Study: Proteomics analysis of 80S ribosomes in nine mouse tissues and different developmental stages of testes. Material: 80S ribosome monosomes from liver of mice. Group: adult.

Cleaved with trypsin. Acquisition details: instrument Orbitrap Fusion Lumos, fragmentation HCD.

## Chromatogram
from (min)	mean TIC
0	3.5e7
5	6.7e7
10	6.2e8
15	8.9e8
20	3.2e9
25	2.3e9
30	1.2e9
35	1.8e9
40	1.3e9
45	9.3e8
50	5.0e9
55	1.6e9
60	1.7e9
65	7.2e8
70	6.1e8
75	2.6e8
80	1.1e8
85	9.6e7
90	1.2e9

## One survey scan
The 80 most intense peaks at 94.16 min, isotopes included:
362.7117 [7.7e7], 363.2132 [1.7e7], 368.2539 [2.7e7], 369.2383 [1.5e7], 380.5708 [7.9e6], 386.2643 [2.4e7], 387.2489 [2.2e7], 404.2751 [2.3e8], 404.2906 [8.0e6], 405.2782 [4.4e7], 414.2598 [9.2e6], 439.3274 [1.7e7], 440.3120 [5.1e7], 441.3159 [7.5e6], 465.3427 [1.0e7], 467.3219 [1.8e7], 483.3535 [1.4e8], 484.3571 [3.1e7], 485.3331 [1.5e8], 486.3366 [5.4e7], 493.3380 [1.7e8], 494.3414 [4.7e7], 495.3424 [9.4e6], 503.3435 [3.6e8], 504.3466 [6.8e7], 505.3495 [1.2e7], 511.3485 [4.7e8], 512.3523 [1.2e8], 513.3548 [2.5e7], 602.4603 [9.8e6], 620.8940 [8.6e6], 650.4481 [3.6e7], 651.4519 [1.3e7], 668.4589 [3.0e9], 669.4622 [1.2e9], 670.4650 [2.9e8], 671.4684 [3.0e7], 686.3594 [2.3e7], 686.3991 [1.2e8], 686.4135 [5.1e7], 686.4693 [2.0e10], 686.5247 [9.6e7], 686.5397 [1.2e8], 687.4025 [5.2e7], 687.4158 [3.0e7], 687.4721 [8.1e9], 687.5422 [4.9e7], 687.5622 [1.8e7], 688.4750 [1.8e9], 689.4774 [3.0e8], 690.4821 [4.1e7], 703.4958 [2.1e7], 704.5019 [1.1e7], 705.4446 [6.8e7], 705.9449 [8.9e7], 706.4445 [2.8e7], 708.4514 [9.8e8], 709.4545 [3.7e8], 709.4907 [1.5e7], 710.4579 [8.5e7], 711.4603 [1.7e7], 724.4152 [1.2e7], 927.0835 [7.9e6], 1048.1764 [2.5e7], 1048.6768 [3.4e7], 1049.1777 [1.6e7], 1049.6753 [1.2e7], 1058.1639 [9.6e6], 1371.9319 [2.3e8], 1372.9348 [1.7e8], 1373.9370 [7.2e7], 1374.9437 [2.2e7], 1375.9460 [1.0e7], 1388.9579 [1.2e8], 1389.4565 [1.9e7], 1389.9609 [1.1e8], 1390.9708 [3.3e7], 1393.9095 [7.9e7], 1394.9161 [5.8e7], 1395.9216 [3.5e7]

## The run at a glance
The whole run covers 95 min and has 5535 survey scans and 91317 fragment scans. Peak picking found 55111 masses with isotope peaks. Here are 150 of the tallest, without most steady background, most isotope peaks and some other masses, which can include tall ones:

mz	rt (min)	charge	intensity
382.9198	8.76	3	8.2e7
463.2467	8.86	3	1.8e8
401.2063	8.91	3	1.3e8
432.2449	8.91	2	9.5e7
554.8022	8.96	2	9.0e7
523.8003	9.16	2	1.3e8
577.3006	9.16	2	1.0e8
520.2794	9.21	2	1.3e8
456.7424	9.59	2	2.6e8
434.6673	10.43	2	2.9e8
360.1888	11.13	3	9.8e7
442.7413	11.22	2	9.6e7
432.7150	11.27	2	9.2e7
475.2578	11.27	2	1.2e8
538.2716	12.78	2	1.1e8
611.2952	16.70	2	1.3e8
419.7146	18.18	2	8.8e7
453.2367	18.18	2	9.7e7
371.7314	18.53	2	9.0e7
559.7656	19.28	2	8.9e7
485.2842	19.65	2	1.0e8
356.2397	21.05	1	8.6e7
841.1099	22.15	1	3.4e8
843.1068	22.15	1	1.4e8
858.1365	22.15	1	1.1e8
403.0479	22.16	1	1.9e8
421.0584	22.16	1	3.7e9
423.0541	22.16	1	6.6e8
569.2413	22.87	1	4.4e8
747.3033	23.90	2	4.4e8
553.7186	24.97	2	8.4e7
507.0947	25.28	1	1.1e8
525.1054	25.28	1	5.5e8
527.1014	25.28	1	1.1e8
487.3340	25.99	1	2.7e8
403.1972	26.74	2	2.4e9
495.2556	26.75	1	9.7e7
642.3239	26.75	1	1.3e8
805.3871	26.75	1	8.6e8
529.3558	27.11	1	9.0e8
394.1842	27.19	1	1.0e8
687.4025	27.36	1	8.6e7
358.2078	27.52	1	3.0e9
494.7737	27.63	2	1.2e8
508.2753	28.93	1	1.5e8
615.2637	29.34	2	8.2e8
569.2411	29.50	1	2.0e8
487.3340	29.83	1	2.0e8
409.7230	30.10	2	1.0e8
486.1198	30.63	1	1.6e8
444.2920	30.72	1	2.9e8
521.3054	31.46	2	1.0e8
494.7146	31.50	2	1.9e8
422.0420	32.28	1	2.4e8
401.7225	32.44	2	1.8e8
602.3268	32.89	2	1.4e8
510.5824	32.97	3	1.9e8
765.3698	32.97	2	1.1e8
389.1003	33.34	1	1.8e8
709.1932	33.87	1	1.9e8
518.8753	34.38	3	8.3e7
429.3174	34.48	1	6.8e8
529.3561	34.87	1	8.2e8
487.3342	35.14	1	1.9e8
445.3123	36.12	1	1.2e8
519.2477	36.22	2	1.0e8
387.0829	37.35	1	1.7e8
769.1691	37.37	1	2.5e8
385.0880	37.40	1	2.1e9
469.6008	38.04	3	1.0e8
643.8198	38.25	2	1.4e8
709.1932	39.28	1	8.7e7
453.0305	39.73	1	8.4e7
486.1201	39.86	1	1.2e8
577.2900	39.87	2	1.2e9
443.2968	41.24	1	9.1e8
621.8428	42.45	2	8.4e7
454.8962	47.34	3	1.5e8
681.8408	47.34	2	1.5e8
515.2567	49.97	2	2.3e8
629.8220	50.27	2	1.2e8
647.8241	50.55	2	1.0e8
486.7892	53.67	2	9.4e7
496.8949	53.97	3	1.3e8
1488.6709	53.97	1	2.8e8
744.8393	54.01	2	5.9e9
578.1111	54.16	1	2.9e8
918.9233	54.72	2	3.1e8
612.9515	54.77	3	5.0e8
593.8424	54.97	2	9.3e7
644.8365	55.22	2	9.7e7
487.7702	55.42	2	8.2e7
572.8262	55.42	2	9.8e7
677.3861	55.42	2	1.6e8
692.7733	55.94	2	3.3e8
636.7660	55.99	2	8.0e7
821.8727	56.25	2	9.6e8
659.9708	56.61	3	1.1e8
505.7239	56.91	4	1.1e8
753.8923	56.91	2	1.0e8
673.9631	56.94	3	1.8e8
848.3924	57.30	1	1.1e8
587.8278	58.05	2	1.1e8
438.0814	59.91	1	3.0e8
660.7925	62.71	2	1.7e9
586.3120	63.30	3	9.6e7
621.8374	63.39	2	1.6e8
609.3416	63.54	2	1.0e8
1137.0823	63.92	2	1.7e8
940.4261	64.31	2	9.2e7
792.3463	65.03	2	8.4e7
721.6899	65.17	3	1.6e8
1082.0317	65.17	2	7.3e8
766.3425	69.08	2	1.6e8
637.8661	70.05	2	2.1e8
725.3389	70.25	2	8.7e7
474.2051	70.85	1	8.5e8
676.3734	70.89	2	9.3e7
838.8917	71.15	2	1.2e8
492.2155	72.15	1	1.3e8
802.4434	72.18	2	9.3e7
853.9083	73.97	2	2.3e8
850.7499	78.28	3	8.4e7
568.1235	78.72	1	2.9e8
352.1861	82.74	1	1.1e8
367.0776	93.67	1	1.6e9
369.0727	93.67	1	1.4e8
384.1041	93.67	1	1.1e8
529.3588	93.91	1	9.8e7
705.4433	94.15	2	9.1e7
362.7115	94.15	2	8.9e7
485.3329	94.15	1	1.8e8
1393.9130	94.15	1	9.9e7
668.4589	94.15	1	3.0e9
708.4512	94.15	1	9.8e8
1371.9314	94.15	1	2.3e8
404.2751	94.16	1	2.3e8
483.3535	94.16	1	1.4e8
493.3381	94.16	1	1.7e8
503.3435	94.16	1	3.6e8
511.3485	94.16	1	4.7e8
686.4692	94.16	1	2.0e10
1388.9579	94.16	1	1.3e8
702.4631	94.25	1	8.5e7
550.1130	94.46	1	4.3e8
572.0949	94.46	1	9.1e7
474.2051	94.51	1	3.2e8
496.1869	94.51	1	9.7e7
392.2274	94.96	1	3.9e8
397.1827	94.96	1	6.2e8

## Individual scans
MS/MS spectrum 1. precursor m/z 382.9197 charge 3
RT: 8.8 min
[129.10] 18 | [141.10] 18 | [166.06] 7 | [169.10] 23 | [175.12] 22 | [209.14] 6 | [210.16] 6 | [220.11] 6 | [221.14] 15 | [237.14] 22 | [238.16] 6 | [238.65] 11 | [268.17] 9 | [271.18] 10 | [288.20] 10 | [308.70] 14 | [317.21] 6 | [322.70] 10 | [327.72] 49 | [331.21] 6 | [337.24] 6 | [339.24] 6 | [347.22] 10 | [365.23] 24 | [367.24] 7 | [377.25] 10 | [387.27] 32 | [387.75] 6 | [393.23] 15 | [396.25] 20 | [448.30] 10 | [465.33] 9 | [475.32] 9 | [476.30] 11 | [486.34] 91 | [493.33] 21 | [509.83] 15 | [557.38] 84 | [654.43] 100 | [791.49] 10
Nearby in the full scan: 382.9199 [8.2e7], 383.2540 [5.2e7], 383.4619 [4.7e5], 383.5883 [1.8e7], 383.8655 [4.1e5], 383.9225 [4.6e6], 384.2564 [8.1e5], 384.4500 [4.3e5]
Top candidate: KKVHPAVVIR (0.99)
From: Large ribosomal subunit protein uL14 (Rpl23, P62830)
Matched peaks: 129.10 (b2++), 141.10 (internal PA-CO), 169.10 (internal PA), 175.12 (y1), 209.14 (internal VH-CO), 237.14 (internal VH), 238.16 (b4-H2O++), 238.65 (b4-NH3++), 268.17 (internal PAV), 271.18 (y2-NH3), 288.20 (y2), 322.70 (b6-NH3++), 327.72 (y6++), 331.21 (b6++), 339.24 (b3-NH3), 365.23 (internal KVH), 367.24 (internal PAVV), 377.25 (prec-NH3+++), 387.27 (y3), 396.25 (y7++), 465.33 (a4), 475.32 (b4-H2O), 476.30 (b4-NH3), 486.34 (y4), 493.33 (b4), 509.83 (y9++), 557.38 (y5), 654.43 (y6), 791.49 (y7)

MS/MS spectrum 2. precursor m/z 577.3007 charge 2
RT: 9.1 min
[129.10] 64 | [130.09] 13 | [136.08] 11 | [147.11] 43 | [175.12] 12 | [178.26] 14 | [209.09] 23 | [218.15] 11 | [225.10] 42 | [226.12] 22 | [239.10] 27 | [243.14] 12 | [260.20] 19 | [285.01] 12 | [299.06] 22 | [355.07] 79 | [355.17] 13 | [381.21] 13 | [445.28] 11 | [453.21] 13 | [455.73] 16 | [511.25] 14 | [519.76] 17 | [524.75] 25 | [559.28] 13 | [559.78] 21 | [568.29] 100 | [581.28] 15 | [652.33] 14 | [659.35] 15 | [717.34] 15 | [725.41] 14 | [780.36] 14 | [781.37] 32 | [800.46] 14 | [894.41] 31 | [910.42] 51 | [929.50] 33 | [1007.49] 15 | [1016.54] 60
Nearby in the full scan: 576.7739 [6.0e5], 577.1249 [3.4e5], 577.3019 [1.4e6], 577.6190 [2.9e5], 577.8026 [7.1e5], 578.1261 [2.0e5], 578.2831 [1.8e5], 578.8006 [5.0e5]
Top candidate: HSEVQQANLK (0.99)
From: Coatomer subunit beta' (Copb2, O55029)
Matched peaks: 129.10 (y1-H2O), 130.09 (y1-NH3), 147.11 (y1), 225.10 (b2), 260.20 (y2), 355.17 (b6++), 445.28 (y4), 453.21 (b4), 568.29 (prec-H2O++), 780.36 (b7), 800.46 (y7), 894.41 (b8), 929.50 (y8), 1007.49 (b9), 1016.54 (y9)
Likely co-fragmented peptide: NKEEAAEYAK, 2+, precursor 576.78. Ions: 218.15 (y2), 381.21 (y3), 652.33 (y6), 781.37 (y7), 910.42 (y8)

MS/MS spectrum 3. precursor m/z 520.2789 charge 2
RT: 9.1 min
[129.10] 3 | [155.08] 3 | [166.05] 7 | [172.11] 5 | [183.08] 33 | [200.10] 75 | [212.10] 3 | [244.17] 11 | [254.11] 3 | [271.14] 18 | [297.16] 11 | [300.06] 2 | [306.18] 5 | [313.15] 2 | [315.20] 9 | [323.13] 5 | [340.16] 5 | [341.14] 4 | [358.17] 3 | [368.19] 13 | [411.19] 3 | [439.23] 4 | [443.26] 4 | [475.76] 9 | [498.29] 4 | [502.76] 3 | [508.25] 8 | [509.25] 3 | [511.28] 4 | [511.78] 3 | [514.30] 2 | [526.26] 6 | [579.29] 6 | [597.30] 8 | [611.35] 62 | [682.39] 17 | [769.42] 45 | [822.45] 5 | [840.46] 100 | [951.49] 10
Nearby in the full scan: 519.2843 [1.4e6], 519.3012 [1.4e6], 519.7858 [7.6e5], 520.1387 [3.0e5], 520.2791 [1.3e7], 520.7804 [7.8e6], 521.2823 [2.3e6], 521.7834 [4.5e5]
Top candidate: AQASAPAQAPK (0.99)
From: Large ribosomal subunit protein eL29 (Rpl29, P47915)
Matched peaks: 129.10 (y1-H2O), 172.11 (a2), 183.08 (b2-NH3), 200.10 (b2), 244.17 (y2), 254.11 (b3-NH3), 271.14 (b3), 297.16 (internal PAQ), 306.18 (y6++), 315.20 (y3), 340.16 (b4-H2O), 341.14 (b4-NH3), 358.17 (b4), 368.19 (internal APAQ), 411.19 (b5-H2O), 443.26 (y4), 475.76 (y10-H2O++), 508.25 (b6-H2O), 514.30 (y5), 526.26 (b6), 579.29 (b7-H2O), 597.30 (b7), 611.35 (y6), 682.39 (y7), 769.42 (y8), 822.45 (y9-H2O), 840.46 (y9), 951.49 (y10-NH3)

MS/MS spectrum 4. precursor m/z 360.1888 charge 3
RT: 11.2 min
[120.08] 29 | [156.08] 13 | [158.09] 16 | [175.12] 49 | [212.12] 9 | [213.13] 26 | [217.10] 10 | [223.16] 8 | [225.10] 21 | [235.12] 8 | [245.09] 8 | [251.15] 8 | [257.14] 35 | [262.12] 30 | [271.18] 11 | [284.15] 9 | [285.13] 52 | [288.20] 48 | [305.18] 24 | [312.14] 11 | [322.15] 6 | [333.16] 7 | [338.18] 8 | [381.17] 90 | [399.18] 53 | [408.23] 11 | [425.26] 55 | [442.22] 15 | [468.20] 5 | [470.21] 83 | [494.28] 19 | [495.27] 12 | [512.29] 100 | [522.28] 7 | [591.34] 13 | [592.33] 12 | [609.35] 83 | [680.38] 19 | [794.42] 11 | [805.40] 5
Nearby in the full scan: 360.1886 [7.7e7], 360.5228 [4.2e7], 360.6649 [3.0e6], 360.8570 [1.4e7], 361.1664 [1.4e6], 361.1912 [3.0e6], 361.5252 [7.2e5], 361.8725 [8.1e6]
Top candidate: HFNAPSHIR (0.99)
From: Large ribosomal subunit protein uL24 (Rpl26, P61255)
Matched peaks: 120.08 (imm F), 158.09 (y1-NH3), 175.12 (y1), 213.13 (y3++), 223.16 (internal HI-CO), 225.10 (internal SH), 251.15 (internal HI), 257.14 (a2), 262.12 (internal FN), 271.18 (y2-NH3), 285.13 (b2), 288.20 (y2), 305.18 (y5++), 322.15 (internal PSH), 333.16 (internal FNA), 338.18 (internal SHI), 381.17 (b3-H2O), 399.18 (b3), 408.23 (y3-NH3), 425.26 (y3), 442.22 (a4), 470.21 (b4), 494.28 (y4-H2O), 512.29 (y4), 591.34 (y5-H2O), 592.33 (y5-NH3), 609.35 (y5), 680.38 (y6), 794.42 (y7)

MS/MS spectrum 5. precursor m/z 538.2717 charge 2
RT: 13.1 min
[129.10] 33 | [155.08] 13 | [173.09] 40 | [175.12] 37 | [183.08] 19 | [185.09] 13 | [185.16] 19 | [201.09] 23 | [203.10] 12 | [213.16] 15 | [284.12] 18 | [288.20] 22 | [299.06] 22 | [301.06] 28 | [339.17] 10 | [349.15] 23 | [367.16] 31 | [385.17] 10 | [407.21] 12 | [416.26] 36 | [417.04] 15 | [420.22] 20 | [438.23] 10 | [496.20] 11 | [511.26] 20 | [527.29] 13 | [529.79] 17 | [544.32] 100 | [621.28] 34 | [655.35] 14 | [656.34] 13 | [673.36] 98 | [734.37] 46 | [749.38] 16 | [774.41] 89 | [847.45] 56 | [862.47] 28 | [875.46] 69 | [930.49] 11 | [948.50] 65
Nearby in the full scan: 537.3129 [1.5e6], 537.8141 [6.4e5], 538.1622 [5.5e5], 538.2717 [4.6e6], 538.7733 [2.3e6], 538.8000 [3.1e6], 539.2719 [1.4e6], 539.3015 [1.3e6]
Top candidate: EATTEQQLR (0.99)
From: Betaine--homocysteine S-methyltransferase 1 (Bhmt, O35490)
Matched peaks: 173.09 (a2), 175.12 (y1), 183.08 (b2-H2O), 185.09 (internal TT-H2O), 201.09 (b2), 203.10 (internal TT), 284.12 (b3-H2O), 288.20 (y2), 385.17 (b4-H2O), 416.26 (y3), 438.23 (y7++), 527.29 (y4-NH3), 544.32 (y4), 655.35 (y5-H2O), 656.34 (y5-NH3), 673.36 (y5), 774.41 (y6), 875.46 (y7)

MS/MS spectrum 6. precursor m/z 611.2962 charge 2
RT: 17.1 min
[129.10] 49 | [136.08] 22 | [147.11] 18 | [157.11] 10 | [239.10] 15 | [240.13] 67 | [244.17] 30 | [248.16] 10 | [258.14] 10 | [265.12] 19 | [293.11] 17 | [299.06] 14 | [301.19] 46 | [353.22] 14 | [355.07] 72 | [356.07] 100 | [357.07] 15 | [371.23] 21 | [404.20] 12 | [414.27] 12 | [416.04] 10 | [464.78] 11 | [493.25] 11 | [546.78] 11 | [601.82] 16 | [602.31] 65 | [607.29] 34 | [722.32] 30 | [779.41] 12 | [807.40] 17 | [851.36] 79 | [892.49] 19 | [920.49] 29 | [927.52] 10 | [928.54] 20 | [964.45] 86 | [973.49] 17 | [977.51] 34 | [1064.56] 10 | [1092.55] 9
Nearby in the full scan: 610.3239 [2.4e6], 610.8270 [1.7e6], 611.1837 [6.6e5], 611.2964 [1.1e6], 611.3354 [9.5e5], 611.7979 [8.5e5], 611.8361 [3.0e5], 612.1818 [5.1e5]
Top candidate: EKIEDNGNFR (0.99)
From: Major urinary protein 11 (Mup11, P04938) (or a close relative)
Matched peaks: 157.11 (y1-H2O), 240.13 (b2-H2O), 258.14 (b2), 353.22 (b3-H2O), 371.23 (b3), 493.25 (y4), 546.78 (y9++), 607.29 (y5), 722.32 (y6), 851.36 (y7), 964.45 (y8), 1092.55 (y9)

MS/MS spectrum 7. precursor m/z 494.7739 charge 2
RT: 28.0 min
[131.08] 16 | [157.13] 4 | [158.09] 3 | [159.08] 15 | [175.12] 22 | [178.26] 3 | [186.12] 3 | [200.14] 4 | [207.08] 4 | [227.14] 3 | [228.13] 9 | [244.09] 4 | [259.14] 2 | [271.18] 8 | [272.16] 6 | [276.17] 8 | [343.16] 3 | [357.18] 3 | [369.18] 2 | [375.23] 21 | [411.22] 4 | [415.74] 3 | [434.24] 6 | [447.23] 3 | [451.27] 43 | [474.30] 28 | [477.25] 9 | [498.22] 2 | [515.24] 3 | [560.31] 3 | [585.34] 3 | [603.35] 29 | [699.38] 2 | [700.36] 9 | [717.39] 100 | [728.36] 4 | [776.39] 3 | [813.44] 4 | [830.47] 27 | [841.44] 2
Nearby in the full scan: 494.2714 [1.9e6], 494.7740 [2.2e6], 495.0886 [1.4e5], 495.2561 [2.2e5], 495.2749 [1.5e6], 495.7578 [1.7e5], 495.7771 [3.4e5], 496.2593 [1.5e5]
Top candidate: SAINEVVTR (0.99)
From: Large ribosomal subunit protein eL31 (Rpl31, P62900)
Matched peaks: 131.08 (a2), 158.09 (y1-NH3), 159.08 (b2), 175.12 (y1), 200.14 (internal IN-CO), 228.13 (internal IN), 244.09 (internal NE), 259.14 (y2-NH3), 272.16 (b3), 276.17 (y2), 343.16 (internal NEV), 357.18 (internal INE), 369.18 (b4-NH3), 375.23 (y3), 415.74 (y7++), 474.30 (y4), 498.22 (b5-NH3), 515.24 (b5), 585.34 (y5-H2O), 603.35 (y5), 699.38 (y6-H2O), 700.36 (y6-NH3), 717.39 (y6), 813.44 (y7-NH3), 830.47 (y7)

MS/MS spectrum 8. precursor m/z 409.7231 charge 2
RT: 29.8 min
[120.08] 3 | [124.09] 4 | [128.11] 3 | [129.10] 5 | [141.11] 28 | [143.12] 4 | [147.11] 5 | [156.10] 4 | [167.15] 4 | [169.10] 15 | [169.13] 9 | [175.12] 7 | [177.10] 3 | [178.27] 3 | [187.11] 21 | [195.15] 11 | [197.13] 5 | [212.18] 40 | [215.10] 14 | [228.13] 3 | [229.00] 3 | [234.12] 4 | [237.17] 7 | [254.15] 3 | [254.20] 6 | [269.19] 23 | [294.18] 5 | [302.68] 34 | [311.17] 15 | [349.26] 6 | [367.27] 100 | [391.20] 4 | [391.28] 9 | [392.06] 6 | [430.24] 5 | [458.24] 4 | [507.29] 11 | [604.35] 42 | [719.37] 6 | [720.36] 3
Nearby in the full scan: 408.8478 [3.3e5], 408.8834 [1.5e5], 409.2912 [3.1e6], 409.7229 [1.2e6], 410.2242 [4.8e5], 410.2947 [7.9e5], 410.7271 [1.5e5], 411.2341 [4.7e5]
Top candidate: VDPVNFK (0.95)
From: Hemoglobin subunit alpha (Hba, P01942) (or a close relative)
Matched peaks: 120.08 (imm F), 129.10 (y1-H2O), 147.11 (y1), 187.11 (a2), 215.10 (b2), 254.15 (y4++), 294.18 (y2), 302.68 (y5++), 311.17 (internal PVN), 391.20 (y3-NH3), 458.24 (internal PVNF), 507.29 (y4), 604.35 (y5), 719.37 (y6)

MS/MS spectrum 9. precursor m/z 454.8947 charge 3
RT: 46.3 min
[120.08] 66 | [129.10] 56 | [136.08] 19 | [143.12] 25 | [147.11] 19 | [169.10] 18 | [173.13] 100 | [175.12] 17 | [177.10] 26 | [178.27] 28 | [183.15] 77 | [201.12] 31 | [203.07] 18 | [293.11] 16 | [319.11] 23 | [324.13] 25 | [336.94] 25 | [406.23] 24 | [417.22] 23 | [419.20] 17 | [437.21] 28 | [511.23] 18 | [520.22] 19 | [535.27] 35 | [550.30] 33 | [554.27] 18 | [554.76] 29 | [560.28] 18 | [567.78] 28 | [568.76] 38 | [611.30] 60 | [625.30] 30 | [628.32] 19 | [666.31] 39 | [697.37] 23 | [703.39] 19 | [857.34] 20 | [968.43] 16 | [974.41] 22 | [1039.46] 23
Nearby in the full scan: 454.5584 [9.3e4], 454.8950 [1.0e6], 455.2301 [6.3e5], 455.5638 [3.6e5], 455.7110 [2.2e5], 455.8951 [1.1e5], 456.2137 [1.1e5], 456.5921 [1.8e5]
Top candidate: EHGLIFMETSAK (0.99)
From: Ras-related protein Rab-2A (Rab2a, P53994) (or a close relative)
Matched peaks: 120.08 (imm F), 129.10 (y1-H2O), 147.11 (y1), 201.12 (y2-NH3), 324.13 (b3), 406.23 (y4), 419.20 (b4-H2O), 437.21 (b4), 535.27 (y5), 550.30 (b5), 666.31 (y6), 697.37 (b6)

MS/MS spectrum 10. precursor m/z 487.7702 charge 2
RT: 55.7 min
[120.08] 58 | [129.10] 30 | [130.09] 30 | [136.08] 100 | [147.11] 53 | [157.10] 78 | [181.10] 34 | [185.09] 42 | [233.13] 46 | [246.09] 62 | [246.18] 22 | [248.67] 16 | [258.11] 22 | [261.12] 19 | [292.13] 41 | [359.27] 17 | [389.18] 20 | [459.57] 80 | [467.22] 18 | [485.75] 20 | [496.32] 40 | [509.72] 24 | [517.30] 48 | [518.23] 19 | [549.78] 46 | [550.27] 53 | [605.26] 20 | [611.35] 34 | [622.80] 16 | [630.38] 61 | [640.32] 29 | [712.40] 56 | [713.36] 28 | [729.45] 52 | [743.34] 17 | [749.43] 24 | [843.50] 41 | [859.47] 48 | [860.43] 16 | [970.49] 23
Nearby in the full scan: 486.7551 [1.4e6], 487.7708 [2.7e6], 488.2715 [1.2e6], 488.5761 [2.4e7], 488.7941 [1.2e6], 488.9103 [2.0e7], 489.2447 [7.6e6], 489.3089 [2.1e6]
Top candidate: MNVLADALK (0.99)
From: Small ribosomal subunit protein uS8 (Rps15a, P62245)
Matched peaks: 129.10 (y1-H2O), 130.09 (y1-NH3), 147.11 (y1), 246.09 (b2), 258.11 (internal ADA), 517.30 (y5), 630.38 (y6), 729.45 (y7), 843.50 (y8)
Likely co-fragmented peptide: SPYQEFTDHLVK, 3+, precursor 488.58. Ions: 185.09 (b2), 246.18 (y2), 359.27 (y3), 496.32 (y4), 605.26 (b5), 611.35 (y5), 712.40 (y6), 859.47 (y7)

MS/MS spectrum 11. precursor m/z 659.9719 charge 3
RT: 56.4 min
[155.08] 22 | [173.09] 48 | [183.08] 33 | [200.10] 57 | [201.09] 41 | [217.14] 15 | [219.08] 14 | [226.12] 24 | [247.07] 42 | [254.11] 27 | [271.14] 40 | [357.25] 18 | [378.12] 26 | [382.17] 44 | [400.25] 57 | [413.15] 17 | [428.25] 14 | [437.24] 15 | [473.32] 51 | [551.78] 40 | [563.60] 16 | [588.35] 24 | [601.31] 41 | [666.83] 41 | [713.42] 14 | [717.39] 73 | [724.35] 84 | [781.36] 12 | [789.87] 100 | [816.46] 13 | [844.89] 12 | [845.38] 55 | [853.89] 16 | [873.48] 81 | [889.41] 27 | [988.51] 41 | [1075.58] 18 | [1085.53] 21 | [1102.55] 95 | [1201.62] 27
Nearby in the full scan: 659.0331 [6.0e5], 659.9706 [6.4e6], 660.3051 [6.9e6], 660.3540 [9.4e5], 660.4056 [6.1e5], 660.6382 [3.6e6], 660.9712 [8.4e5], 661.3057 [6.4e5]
Top candidate: EAAQMDMVNDGVEDLRGK (0.99)
From: Glutathione S-transferase P 1 (Gstp1, P19157)
Matched peaks: 173.09 (a2), 183.08 (b2-H2O), 200.10 (internal AQ), 201.09 (b2), 219.08 (internal MD-CO), 247.07 (internal MD), 254.11 (b3-H2O), 271.14 (internal AAQ), 378.12 (internal MDM), 382.17 (b4-H2O), 437.24 (y8++), 473.32 (y4), 551.78 (y10++), 588.35 (y5), 601.31 (y11++), 666.83 (y12++), 717.39 (y6), 724.35 (y13++), 781.36 (y14-NH3++), 789.87 (y14++), 816.46 (y7), 844.89 (y15-H2O++), 845.38 (y15-NH3++), 853.89 (y15++), 873.48 (y8), 889.41 (y16++), 988.51 (y9), 1085.53 (y10-NH3), 1102.55 (y10), 1201.62 (y11)

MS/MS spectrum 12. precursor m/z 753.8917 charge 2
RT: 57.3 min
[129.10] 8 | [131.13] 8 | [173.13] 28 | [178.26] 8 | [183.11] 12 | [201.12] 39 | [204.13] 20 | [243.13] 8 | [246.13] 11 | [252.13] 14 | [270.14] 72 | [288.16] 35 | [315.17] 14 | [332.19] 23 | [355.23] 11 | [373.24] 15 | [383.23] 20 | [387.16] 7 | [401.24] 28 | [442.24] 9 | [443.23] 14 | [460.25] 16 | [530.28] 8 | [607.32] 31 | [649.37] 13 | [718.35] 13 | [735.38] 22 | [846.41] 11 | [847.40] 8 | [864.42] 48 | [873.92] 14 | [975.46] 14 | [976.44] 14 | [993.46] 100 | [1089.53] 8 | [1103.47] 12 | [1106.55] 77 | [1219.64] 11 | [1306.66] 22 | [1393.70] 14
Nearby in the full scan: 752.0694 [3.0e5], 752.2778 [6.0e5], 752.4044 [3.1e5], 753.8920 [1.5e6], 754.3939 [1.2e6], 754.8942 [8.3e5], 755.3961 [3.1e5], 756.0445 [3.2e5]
Top candidate: ISSLLEEQFQQGK (0.99)
From: Small ribosomal subunit protein eS8 (Rps8, P62242)
Matched peaks: 129.10 (y1-H2O), 173.13 (a2), 183.11 (b2-H2O), 201.12 (b2), 204.13 (y2), 243.13 (internal LE), 270.14 (b3-H2O), 288.16 (b3), 315.17 (y3-NH3), 332.19 (y3), 373.24 (a4), 383.23 (b4-H2O), 401.24 (b4), 442.24 (y4-H2O), 443.23 (y4-NH3), 460.25 (y4), 607.32 (y5), 718.35 (y6-NH3), 735.38 (y6), 846.41 (y7-H2O), 847.40 (y7-NH3), 864.42 (y7), 975.46 (y8-H2O), 976.44 (y8-NH3), 993.46 (y8), 1089.53 (y9-NH3), 1106.55 (y9), 1219.64 (y10), 1306.66 (y11), 1393.70 (y12)

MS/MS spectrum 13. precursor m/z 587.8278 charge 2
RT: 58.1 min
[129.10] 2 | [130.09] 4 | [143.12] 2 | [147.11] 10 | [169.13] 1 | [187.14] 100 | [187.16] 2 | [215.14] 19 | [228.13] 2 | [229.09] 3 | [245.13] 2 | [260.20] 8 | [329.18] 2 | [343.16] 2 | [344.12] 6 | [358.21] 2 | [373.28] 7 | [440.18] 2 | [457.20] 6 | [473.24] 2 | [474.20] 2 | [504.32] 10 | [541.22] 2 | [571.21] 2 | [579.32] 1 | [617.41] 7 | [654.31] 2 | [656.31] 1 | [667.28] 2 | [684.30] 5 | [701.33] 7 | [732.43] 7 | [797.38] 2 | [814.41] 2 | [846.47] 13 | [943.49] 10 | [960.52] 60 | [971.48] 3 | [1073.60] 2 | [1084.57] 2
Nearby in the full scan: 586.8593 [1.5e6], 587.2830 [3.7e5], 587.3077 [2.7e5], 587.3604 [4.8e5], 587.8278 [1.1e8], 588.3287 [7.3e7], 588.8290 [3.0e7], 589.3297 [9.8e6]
Top candidate: TLNNDIMLIK (0.95)
From: Serine protease 1 (PRSS1, P00760, Bos taurus) (or a close relative), a common contaminant
Matched peaks: 129.10 (y1-H2O), 130.09 (y1-NH3), 147.11 (y1), 187.14 (a2), 215.14 (b2), 228.13 (internal LN), 229.09 (internal NN), 245.13 (internal IM), 260.20 (y2), 329.18 (b3), 343.16 (internal NDI), 344.12 (internal NND), 358.21 (internal IML), 373.28 (y3), 457.20 (internal LNND), 473.24 (internal DIML), 474.20 (internal NDIM), 504.32 (y4), 541.22 (b5-NH3), 617.41 (y5), 654.31 (b6-NH3), 732.43 (y6), 846.47 (y7), 943.49 (y8-NH3), 960.52 (y8), 1073.60 (y9)

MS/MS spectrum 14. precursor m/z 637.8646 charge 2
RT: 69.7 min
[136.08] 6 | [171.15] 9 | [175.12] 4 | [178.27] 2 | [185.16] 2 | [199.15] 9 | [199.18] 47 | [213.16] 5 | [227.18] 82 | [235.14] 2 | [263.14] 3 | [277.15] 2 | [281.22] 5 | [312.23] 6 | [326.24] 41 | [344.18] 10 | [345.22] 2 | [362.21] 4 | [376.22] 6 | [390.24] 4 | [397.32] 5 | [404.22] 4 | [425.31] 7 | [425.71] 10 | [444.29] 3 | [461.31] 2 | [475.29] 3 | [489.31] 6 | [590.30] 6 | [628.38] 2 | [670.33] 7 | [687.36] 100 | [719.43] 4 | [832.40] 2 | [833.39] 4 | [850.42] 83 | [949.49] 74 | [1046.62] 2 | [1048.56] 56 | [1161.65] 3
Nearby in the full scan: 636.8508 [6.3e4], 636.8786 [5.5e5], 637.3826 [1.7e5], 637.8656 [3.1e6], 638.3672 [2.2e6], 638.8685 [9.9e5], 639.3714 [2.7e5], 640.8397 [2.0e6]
Top candidate: LLVVYPWTQR (0.99)
From: Beta-globin (Hbb-bs, A8DUK4) (or a close relative)
Matched peaks: 136.08 (imm Y), 175.12 (y1), 185.16 (internal LV-CO), 199.18 (a2), 213.16 (internal LV), 227.18 (b2), 235.14 (internal VY-CO), 263.14 (internal VY), 312.23 (internal LVV), 326.24 (b3), 344.18 (y5++), 362.21 (internal VVY), 397.32 (a4), 404.22 (y3), 425.31 (b4), 425.71 (y6++), 475.29 (internal LVVY), 590.30 (y4), 670.33 (y5-NH3), 687.36 (y5), 832.40 (y6-H2O), 833.39 (y6-NH3), 850.42 (y6), 949.49 (y7), 1048.56 (y8), 1161.65 (y9)

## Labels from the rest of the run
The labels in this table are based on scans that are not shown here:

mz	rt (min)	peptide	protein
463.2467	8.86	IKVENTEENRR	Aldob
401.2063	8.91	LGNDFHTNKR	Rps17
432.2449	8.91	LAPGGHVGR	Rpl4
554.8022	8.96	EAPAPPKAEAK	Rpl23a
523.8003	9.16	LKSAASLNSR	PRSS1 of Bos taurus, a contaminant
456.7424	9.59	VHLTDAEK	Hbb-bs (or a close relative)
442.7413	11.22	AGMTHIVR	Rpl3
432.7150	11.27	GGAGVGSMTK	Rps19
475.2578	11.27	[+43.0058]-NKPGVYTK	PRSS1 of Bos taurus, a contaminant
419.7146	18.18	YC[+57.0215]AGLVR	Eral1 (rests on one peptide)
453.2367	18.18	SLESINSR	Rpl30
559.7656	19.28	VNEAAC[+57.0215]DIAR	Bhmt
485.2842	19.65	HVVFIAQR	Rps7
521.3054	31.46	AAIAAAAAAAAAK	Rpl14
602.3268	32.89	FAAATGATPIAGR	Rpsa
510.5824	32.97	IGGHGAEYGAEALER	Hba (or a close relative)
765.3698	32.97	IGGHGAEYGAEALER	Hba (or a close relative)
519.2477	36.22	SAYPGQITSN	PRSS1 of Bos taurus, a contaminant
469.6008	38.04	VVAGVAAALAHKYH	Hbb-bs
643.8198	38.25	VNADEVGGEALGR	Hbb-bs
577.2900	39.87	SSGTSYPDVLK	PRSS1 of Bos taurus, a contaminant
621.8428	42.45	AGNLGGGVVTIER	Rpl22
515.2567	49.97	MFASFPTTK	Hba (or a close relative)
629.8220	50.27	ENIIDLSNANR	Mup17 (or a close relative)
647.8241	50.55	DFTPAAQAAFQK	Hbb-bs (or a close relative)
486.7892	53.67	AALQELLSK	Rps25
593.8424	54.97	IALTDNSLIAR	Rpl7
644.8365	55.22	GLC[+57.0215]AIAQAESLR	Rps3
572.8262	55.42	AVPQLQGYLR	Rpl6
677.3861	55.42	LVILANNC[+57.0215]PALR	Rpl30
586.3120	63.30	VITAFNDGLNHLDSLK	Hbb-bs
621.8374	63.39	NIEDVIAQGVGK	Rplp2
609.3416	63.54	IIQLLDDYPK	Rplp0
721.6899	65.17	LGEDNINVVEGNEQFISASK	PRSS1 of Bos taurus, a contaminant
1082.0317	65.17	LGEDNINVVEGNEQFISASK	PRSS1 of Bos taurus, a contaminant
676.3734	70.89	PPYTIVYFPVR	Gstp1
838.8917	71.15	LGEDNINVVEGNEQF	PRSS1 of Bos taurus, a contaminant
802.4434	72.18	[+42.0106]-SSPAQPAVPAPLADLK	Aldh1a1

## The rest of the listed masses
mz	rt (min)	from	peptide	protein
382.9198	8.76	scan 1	KKVHPAVVIR	Rpl23
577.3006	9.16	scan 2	HSEVQQANLK	Copb2
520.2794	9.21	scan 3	AQASAPAQAPK	Rpl29
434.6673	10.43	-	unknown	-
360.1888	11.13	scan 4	HFNAPSHIR	Rpl26
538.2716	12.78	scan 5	EATTEQQLR	Bhmt
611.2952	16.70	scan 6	EKIEDNGNFR	Mup11 (or a close relative)
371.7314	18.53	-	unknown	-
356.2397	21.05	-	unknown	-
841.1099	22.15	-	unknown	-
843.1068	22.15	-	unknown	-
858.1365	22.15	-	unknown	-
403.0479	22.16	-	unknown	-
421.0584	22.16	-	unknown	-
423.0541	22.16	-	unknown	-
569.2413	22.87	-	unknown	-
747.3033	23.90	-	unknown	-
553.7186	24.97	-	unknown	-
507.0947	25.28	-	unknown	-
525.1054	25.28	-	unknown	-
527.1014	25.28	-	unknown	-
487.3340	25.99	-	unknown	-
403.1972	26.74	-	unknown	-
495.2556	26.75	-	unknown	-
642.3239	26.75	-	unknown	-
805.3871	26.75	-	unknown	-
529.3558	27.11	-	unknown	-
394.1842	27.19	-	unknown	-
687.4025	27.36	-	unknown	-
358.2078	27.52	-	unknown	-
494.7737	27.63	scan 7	SAINEVVTR	Rpl31
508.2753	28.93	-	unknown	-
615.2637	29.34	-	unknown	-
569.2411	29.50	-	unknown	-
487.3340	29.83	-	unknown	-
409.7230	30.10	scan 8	VDPVNFK	Hba (or a close relative)
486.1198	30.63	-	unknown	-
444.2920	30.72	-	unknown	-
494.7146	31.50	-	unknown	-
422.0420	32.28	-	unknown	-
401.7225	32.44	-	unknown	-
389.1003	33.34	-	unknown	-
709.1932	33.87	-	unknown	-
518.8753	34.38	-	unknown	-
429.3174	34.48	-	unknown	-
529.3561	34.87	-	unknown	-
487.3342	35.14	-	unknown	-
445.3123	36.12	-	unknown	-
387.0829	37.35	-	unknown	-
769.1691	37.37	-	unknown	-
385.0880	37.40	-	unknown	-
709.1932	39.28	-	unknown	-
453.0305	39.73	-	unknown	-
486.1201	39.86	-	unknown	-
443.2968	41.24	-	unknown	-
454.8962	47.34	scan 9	EHGLIFMETSAK	Rab2a (or a close relative)
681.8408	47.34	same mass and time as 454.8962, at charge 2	EHGLIFMETSAK	Rab2a (or a close relative)
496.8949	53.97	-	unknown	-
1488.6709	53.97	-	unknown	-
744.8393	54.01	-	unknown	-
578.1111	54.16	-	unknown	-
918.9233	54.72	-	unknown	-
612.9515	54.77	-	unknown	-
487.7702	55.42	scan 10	MNVLADALK	Rps15a
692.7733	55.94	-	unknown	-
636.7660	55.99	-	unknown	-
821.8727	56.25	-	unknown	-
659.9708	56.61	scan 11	EAAQMDMVNDGVEDLRGK	Gstp1
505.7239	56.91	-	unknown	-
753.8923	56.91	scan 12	ISSLLEEQFQQGK	Rps8
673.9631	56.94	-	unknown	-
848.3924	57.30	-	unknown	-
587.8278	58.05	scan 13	TLNNDIMLIK	PRSS1 of Bos taurus (or a close relative), a contaminant
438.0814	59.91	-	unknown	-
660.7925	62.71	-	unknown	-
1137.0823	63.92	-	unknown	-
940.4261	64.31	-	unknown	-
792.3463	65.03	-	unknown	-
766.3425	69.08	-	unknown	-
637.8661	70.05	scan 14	LLVVYPWTQR	Hbb-bs (or a close relative)
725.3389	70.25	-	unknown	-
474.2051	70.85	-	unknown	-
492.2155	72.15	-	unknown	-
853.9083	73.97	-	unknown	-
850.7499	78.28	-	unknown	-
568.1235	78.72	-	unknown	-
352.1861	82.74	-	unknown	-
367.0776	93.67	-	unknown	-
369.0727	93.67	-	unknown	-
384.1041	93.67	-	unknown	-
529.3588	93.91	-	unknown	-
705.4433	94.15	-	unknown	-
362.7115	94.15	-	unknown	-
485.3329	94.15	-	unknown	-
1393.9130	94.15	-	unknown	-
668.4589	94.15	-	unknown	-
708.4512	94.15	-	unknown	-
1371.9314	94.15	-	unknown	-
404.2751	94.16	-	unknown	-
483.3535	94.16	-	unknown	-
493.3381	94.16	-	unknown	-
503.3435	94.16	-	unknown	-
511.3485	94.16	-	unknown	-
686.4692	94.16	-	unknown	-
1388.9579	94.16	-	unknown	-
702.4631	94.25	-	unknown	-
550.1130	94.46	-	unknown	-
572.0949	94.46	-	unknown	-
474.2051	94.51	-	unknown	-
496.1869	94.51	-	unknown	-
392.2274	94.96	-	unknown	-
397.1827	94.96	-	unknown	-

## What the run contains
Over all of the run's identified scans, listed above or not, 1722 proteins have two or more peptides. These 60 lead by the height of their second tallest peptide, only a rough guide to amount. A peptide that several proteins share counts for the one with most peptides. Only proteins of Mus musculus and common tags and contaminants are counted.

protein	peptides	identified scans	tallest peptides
Serine protease 1 (PRSS1, P00760, Bos taurus), a common contaminant	38	102	1.2e9 1.2e9 7.3e8
Beta-globin (Hbb-bs, A8DUK4)	31	78	2.6e8 2.1e8 1.4e8
Hemoglobin subunit alpha (Hba, P01942)	15	39	2.3e8 1.9e8 1.0e8
Small ribosomal subunit protein eS8 (Rps8, P62242)	21	40	1.2e8 1.0e8 6.2e7
Large ribosomal subunit protein eL30 (Rpl30, P62889)	16	38	1.6e8 9.7e7 6.9e7
Glutathione S-transferase P 1 (Gstp1, P19157)	21	65	1.1e8 9.3e7 7.4e7
Betaine--homocysteine S-methyltransferase 1 (Bhmt, O35490)	41	132	1.1e8 8.9e7 7.2e7
Small ribosomal subunit protein eS19 (Rps19, Q9CZX8)	21	51	9.2e7 7.7e7 6.5e7
Large ribosomal subunit protein eL6 (Rpl6, P47911)	25	48	9.8e7 7.3e7 5.8e7
Large ribosomal subunit protein uL14 (Rpl23, P62830)	12	36	8.2e7 7.3e7 4.9e7
Large ribosomal subunit protein uL4 (Rpl4, Q9D8E6)	49	105	9.5e7 6.9e7 6.6e7
Large ribosomal subunit protein P2 (Rplp2, P99027)	15	31	1.6e8 6.9e7 5.4e7
Large ribosomal subunit protein eL8 (Rpl7a, P12970)	34	67	7.0e7 6.8e7 5.6e7
Large ribosomal subunit protein eL24 (Rpl24, Q8BP67)	15	40	7.6e7 6.8e7 4.0e7
Large ribosomal subunit protein uL10 (Rplp0, P14869)	17	36	1.0e8 6.8e7 6.4e7
Small ribosomal subunit protein eS1 (Rps3a, P97351)	52	111	8.0e7 6.7e7 6.4e7
Fructose-bisphosphate aldolase B (Aldob, Q91Y97)	36	83	1.8e8 6.1e7 5.3e7
Large ribosomal subunit protein eL32 (Rpl32, P62911)	17	48	7.7e7 6.0e7 4.1e7
Small ribosomal subunit protein uS4 (Rps9, Q6ZWN5)	24	42	7.1e7 6.0e7 3.8e7
Large ribosomal subunit protein uL23 (Rpl23a, P62751)	19	38	9.0e7 6.0e7 2.6e7
Albumin (Alb, P07724)	50	95	6.7e7 5.9e7 5.2e7
Small ribosomal subunit protein uS14 (Rps29, P62274)	5	15	1.0e8 5.9e7 1.9e7
Small ribosomal subunit protein uS3 (Rps3, P62908)	40	87	9.7e7 5.8e7 4.9e7
Large ribosomal subunit protein eL13 (Rpl13, P47963)	20	47	6.8e7 5.8e7 5.2e7
Large ribosomal subunit protein uL5 (Rpl11, Q9CXW4)	19	36	5.8e7 5.8e7 5.3e7
Large ribosomal subunit protein eL15 (Rpl15, Q9CZM2)	17	35	5.9e7 5.8e7 4.5e7
Small ribosomal subunit protein uS5 (Rps2, P25444)	27	52	7.0e7 5.6e7 4.7e7
Large ribosomal subunit protein eL18 (Rpl18, P35980)	19	36	6.0e7 5.6e7 5.3e7
Large ribosomal subunit protein uL11 (Rpl12, P35979)	12	31	8.0e7 5.6e7 4.5e7
Small ribosomal subunit protein eS4 (Rps4x, P62702)	30	64	7.1e7 5.5e7 4.5e7
Small ribosomal subunit protein uS13 (Rps18, P62270)	25	51	6.0e7 5.3e7 5.3e7
Small ribosomal subunit protein eS25 (Rps25, P62852)	14	27	9.4e7 5.3e7 5.0e7
Large ribosomal subunit protein uL3 (Rpl3, P27659)	54	101	9.6e7 5.2e7 4.6e7
Large ribosomal subunit protein uL30 (Rpl7, P14148)	31	69	9.3e7 5.2e7 3.3e7
Small ribosomal subunit protein uS17 (Rps11, P62281)	27	59	7.3e7 5.2e7 4.8e7
Large ribosomal subunit protein uL13 (Rpl13a, P19253)	25	59	5.5e7 5.2e7 3.6e7
2,4-dienoyl-CoA reductase [(3E)-enoyl-CoA-producing], mitochondrial (Decr1, Q9CQ62)	20	41	6.0e7 5.2e7 4.3e7
Large ribosomal subunit protein eL43 (Rpl37a, P61514)	9	20	6.6e7 5.2e7 2.5e7
Small ribosomal subunit protein eS6 (Rps6, P62754)	25	52	6.8e7 5.1e7 3.3e7
Carbamoyl-phosphate synthase [ammonia], mitochondrial (Cps1, Q8C196)	105	241	6.2e7 5.0e7 5.0e7
Large ribosomal subunit protein eL29 (Rpl29, P47915)	15	31	1.3e8 5.0e7 2.3e7
Large ribosomal subunit protein eL31 (Rpl31, P62900)	14	28	1.2e8 5.0e7 4.7e7
Small ribosomal subunit protein uS9 (Rps16, P14131)	20	59	5.7e7 4.9e7 3.5e7
Large ribosomal subunit protein eL34 (Rpl34, Q9D1R9)	13	29	5.4e7 4.9e7 3.6e7
Large ribosomal subunit protein uL18 (Rpl5, P47962)	39	82	4.8e7 4.8e7 3.8e7
Large ribosomal subunit protein uL2 (Rpl8, P62918)	19	45	5.1e7 4.8e7 4.6e7
Small ribosomal subunit protein eS12 (Rps12, P63323)	19	37	5.1e7 4.7e7 4.0e7
Small ribosomal subunit protein uS12 (Rps23, P62267)	12	21	7.2e7 4.7e7 3.5e7
Argininosuccinate synthase (Ass1, P16460)	32	66	5.3e7 4.6e7 3.6e7
Small ribosomal subunit protein RACK1 (Rack1, P68040)	30	60	6.0e7 4.6e7 4.3e7
Small ribosomal subunit protein uS7 (Rps5, P97461)	15	38	6.5e7 4.5e7 2.9e7
Small ribosomal subunit protein uS2 (Rpsa, P14206)	14	41	1.4e8 4.3e7 3.7e7
Large ribosomal subunit protein eL19 (Rpl19, P84099)	22	37	5.3e7 4.3e7 3.3e7
Major urinary protein 17 (Mup17, B5X0G2)	20	37	1.2e8 4.3e7 3.3e7
Large ribosomal subunit protein eL21 (Rpl21, O09167)	16	34	7.0e7 4.2e7 3.5e7
SERPINE1 mRNA-binding protein 1 (Serbp1, Q9CY58)	23	48	5.7e7 4.1e7 2.3e7
Large ribosomal subunit protein eL14 (Rpl14, Q9CR57)	22	47	1.0e8 4.1e7 3.0e7
Selenium-binding protein 2 (Selenbp2, Q63836)	38	76	4.9e7 4.0e7 3.0e7
Large ribosomal subunit protein eL28 (Rpl28, P41105)	18	36	4.4e7 4.0e7 3.6e7
Acyl-CoA-binding protein (Dbi, P31786)	10	17	4.2e7 4.0e7 9.9e6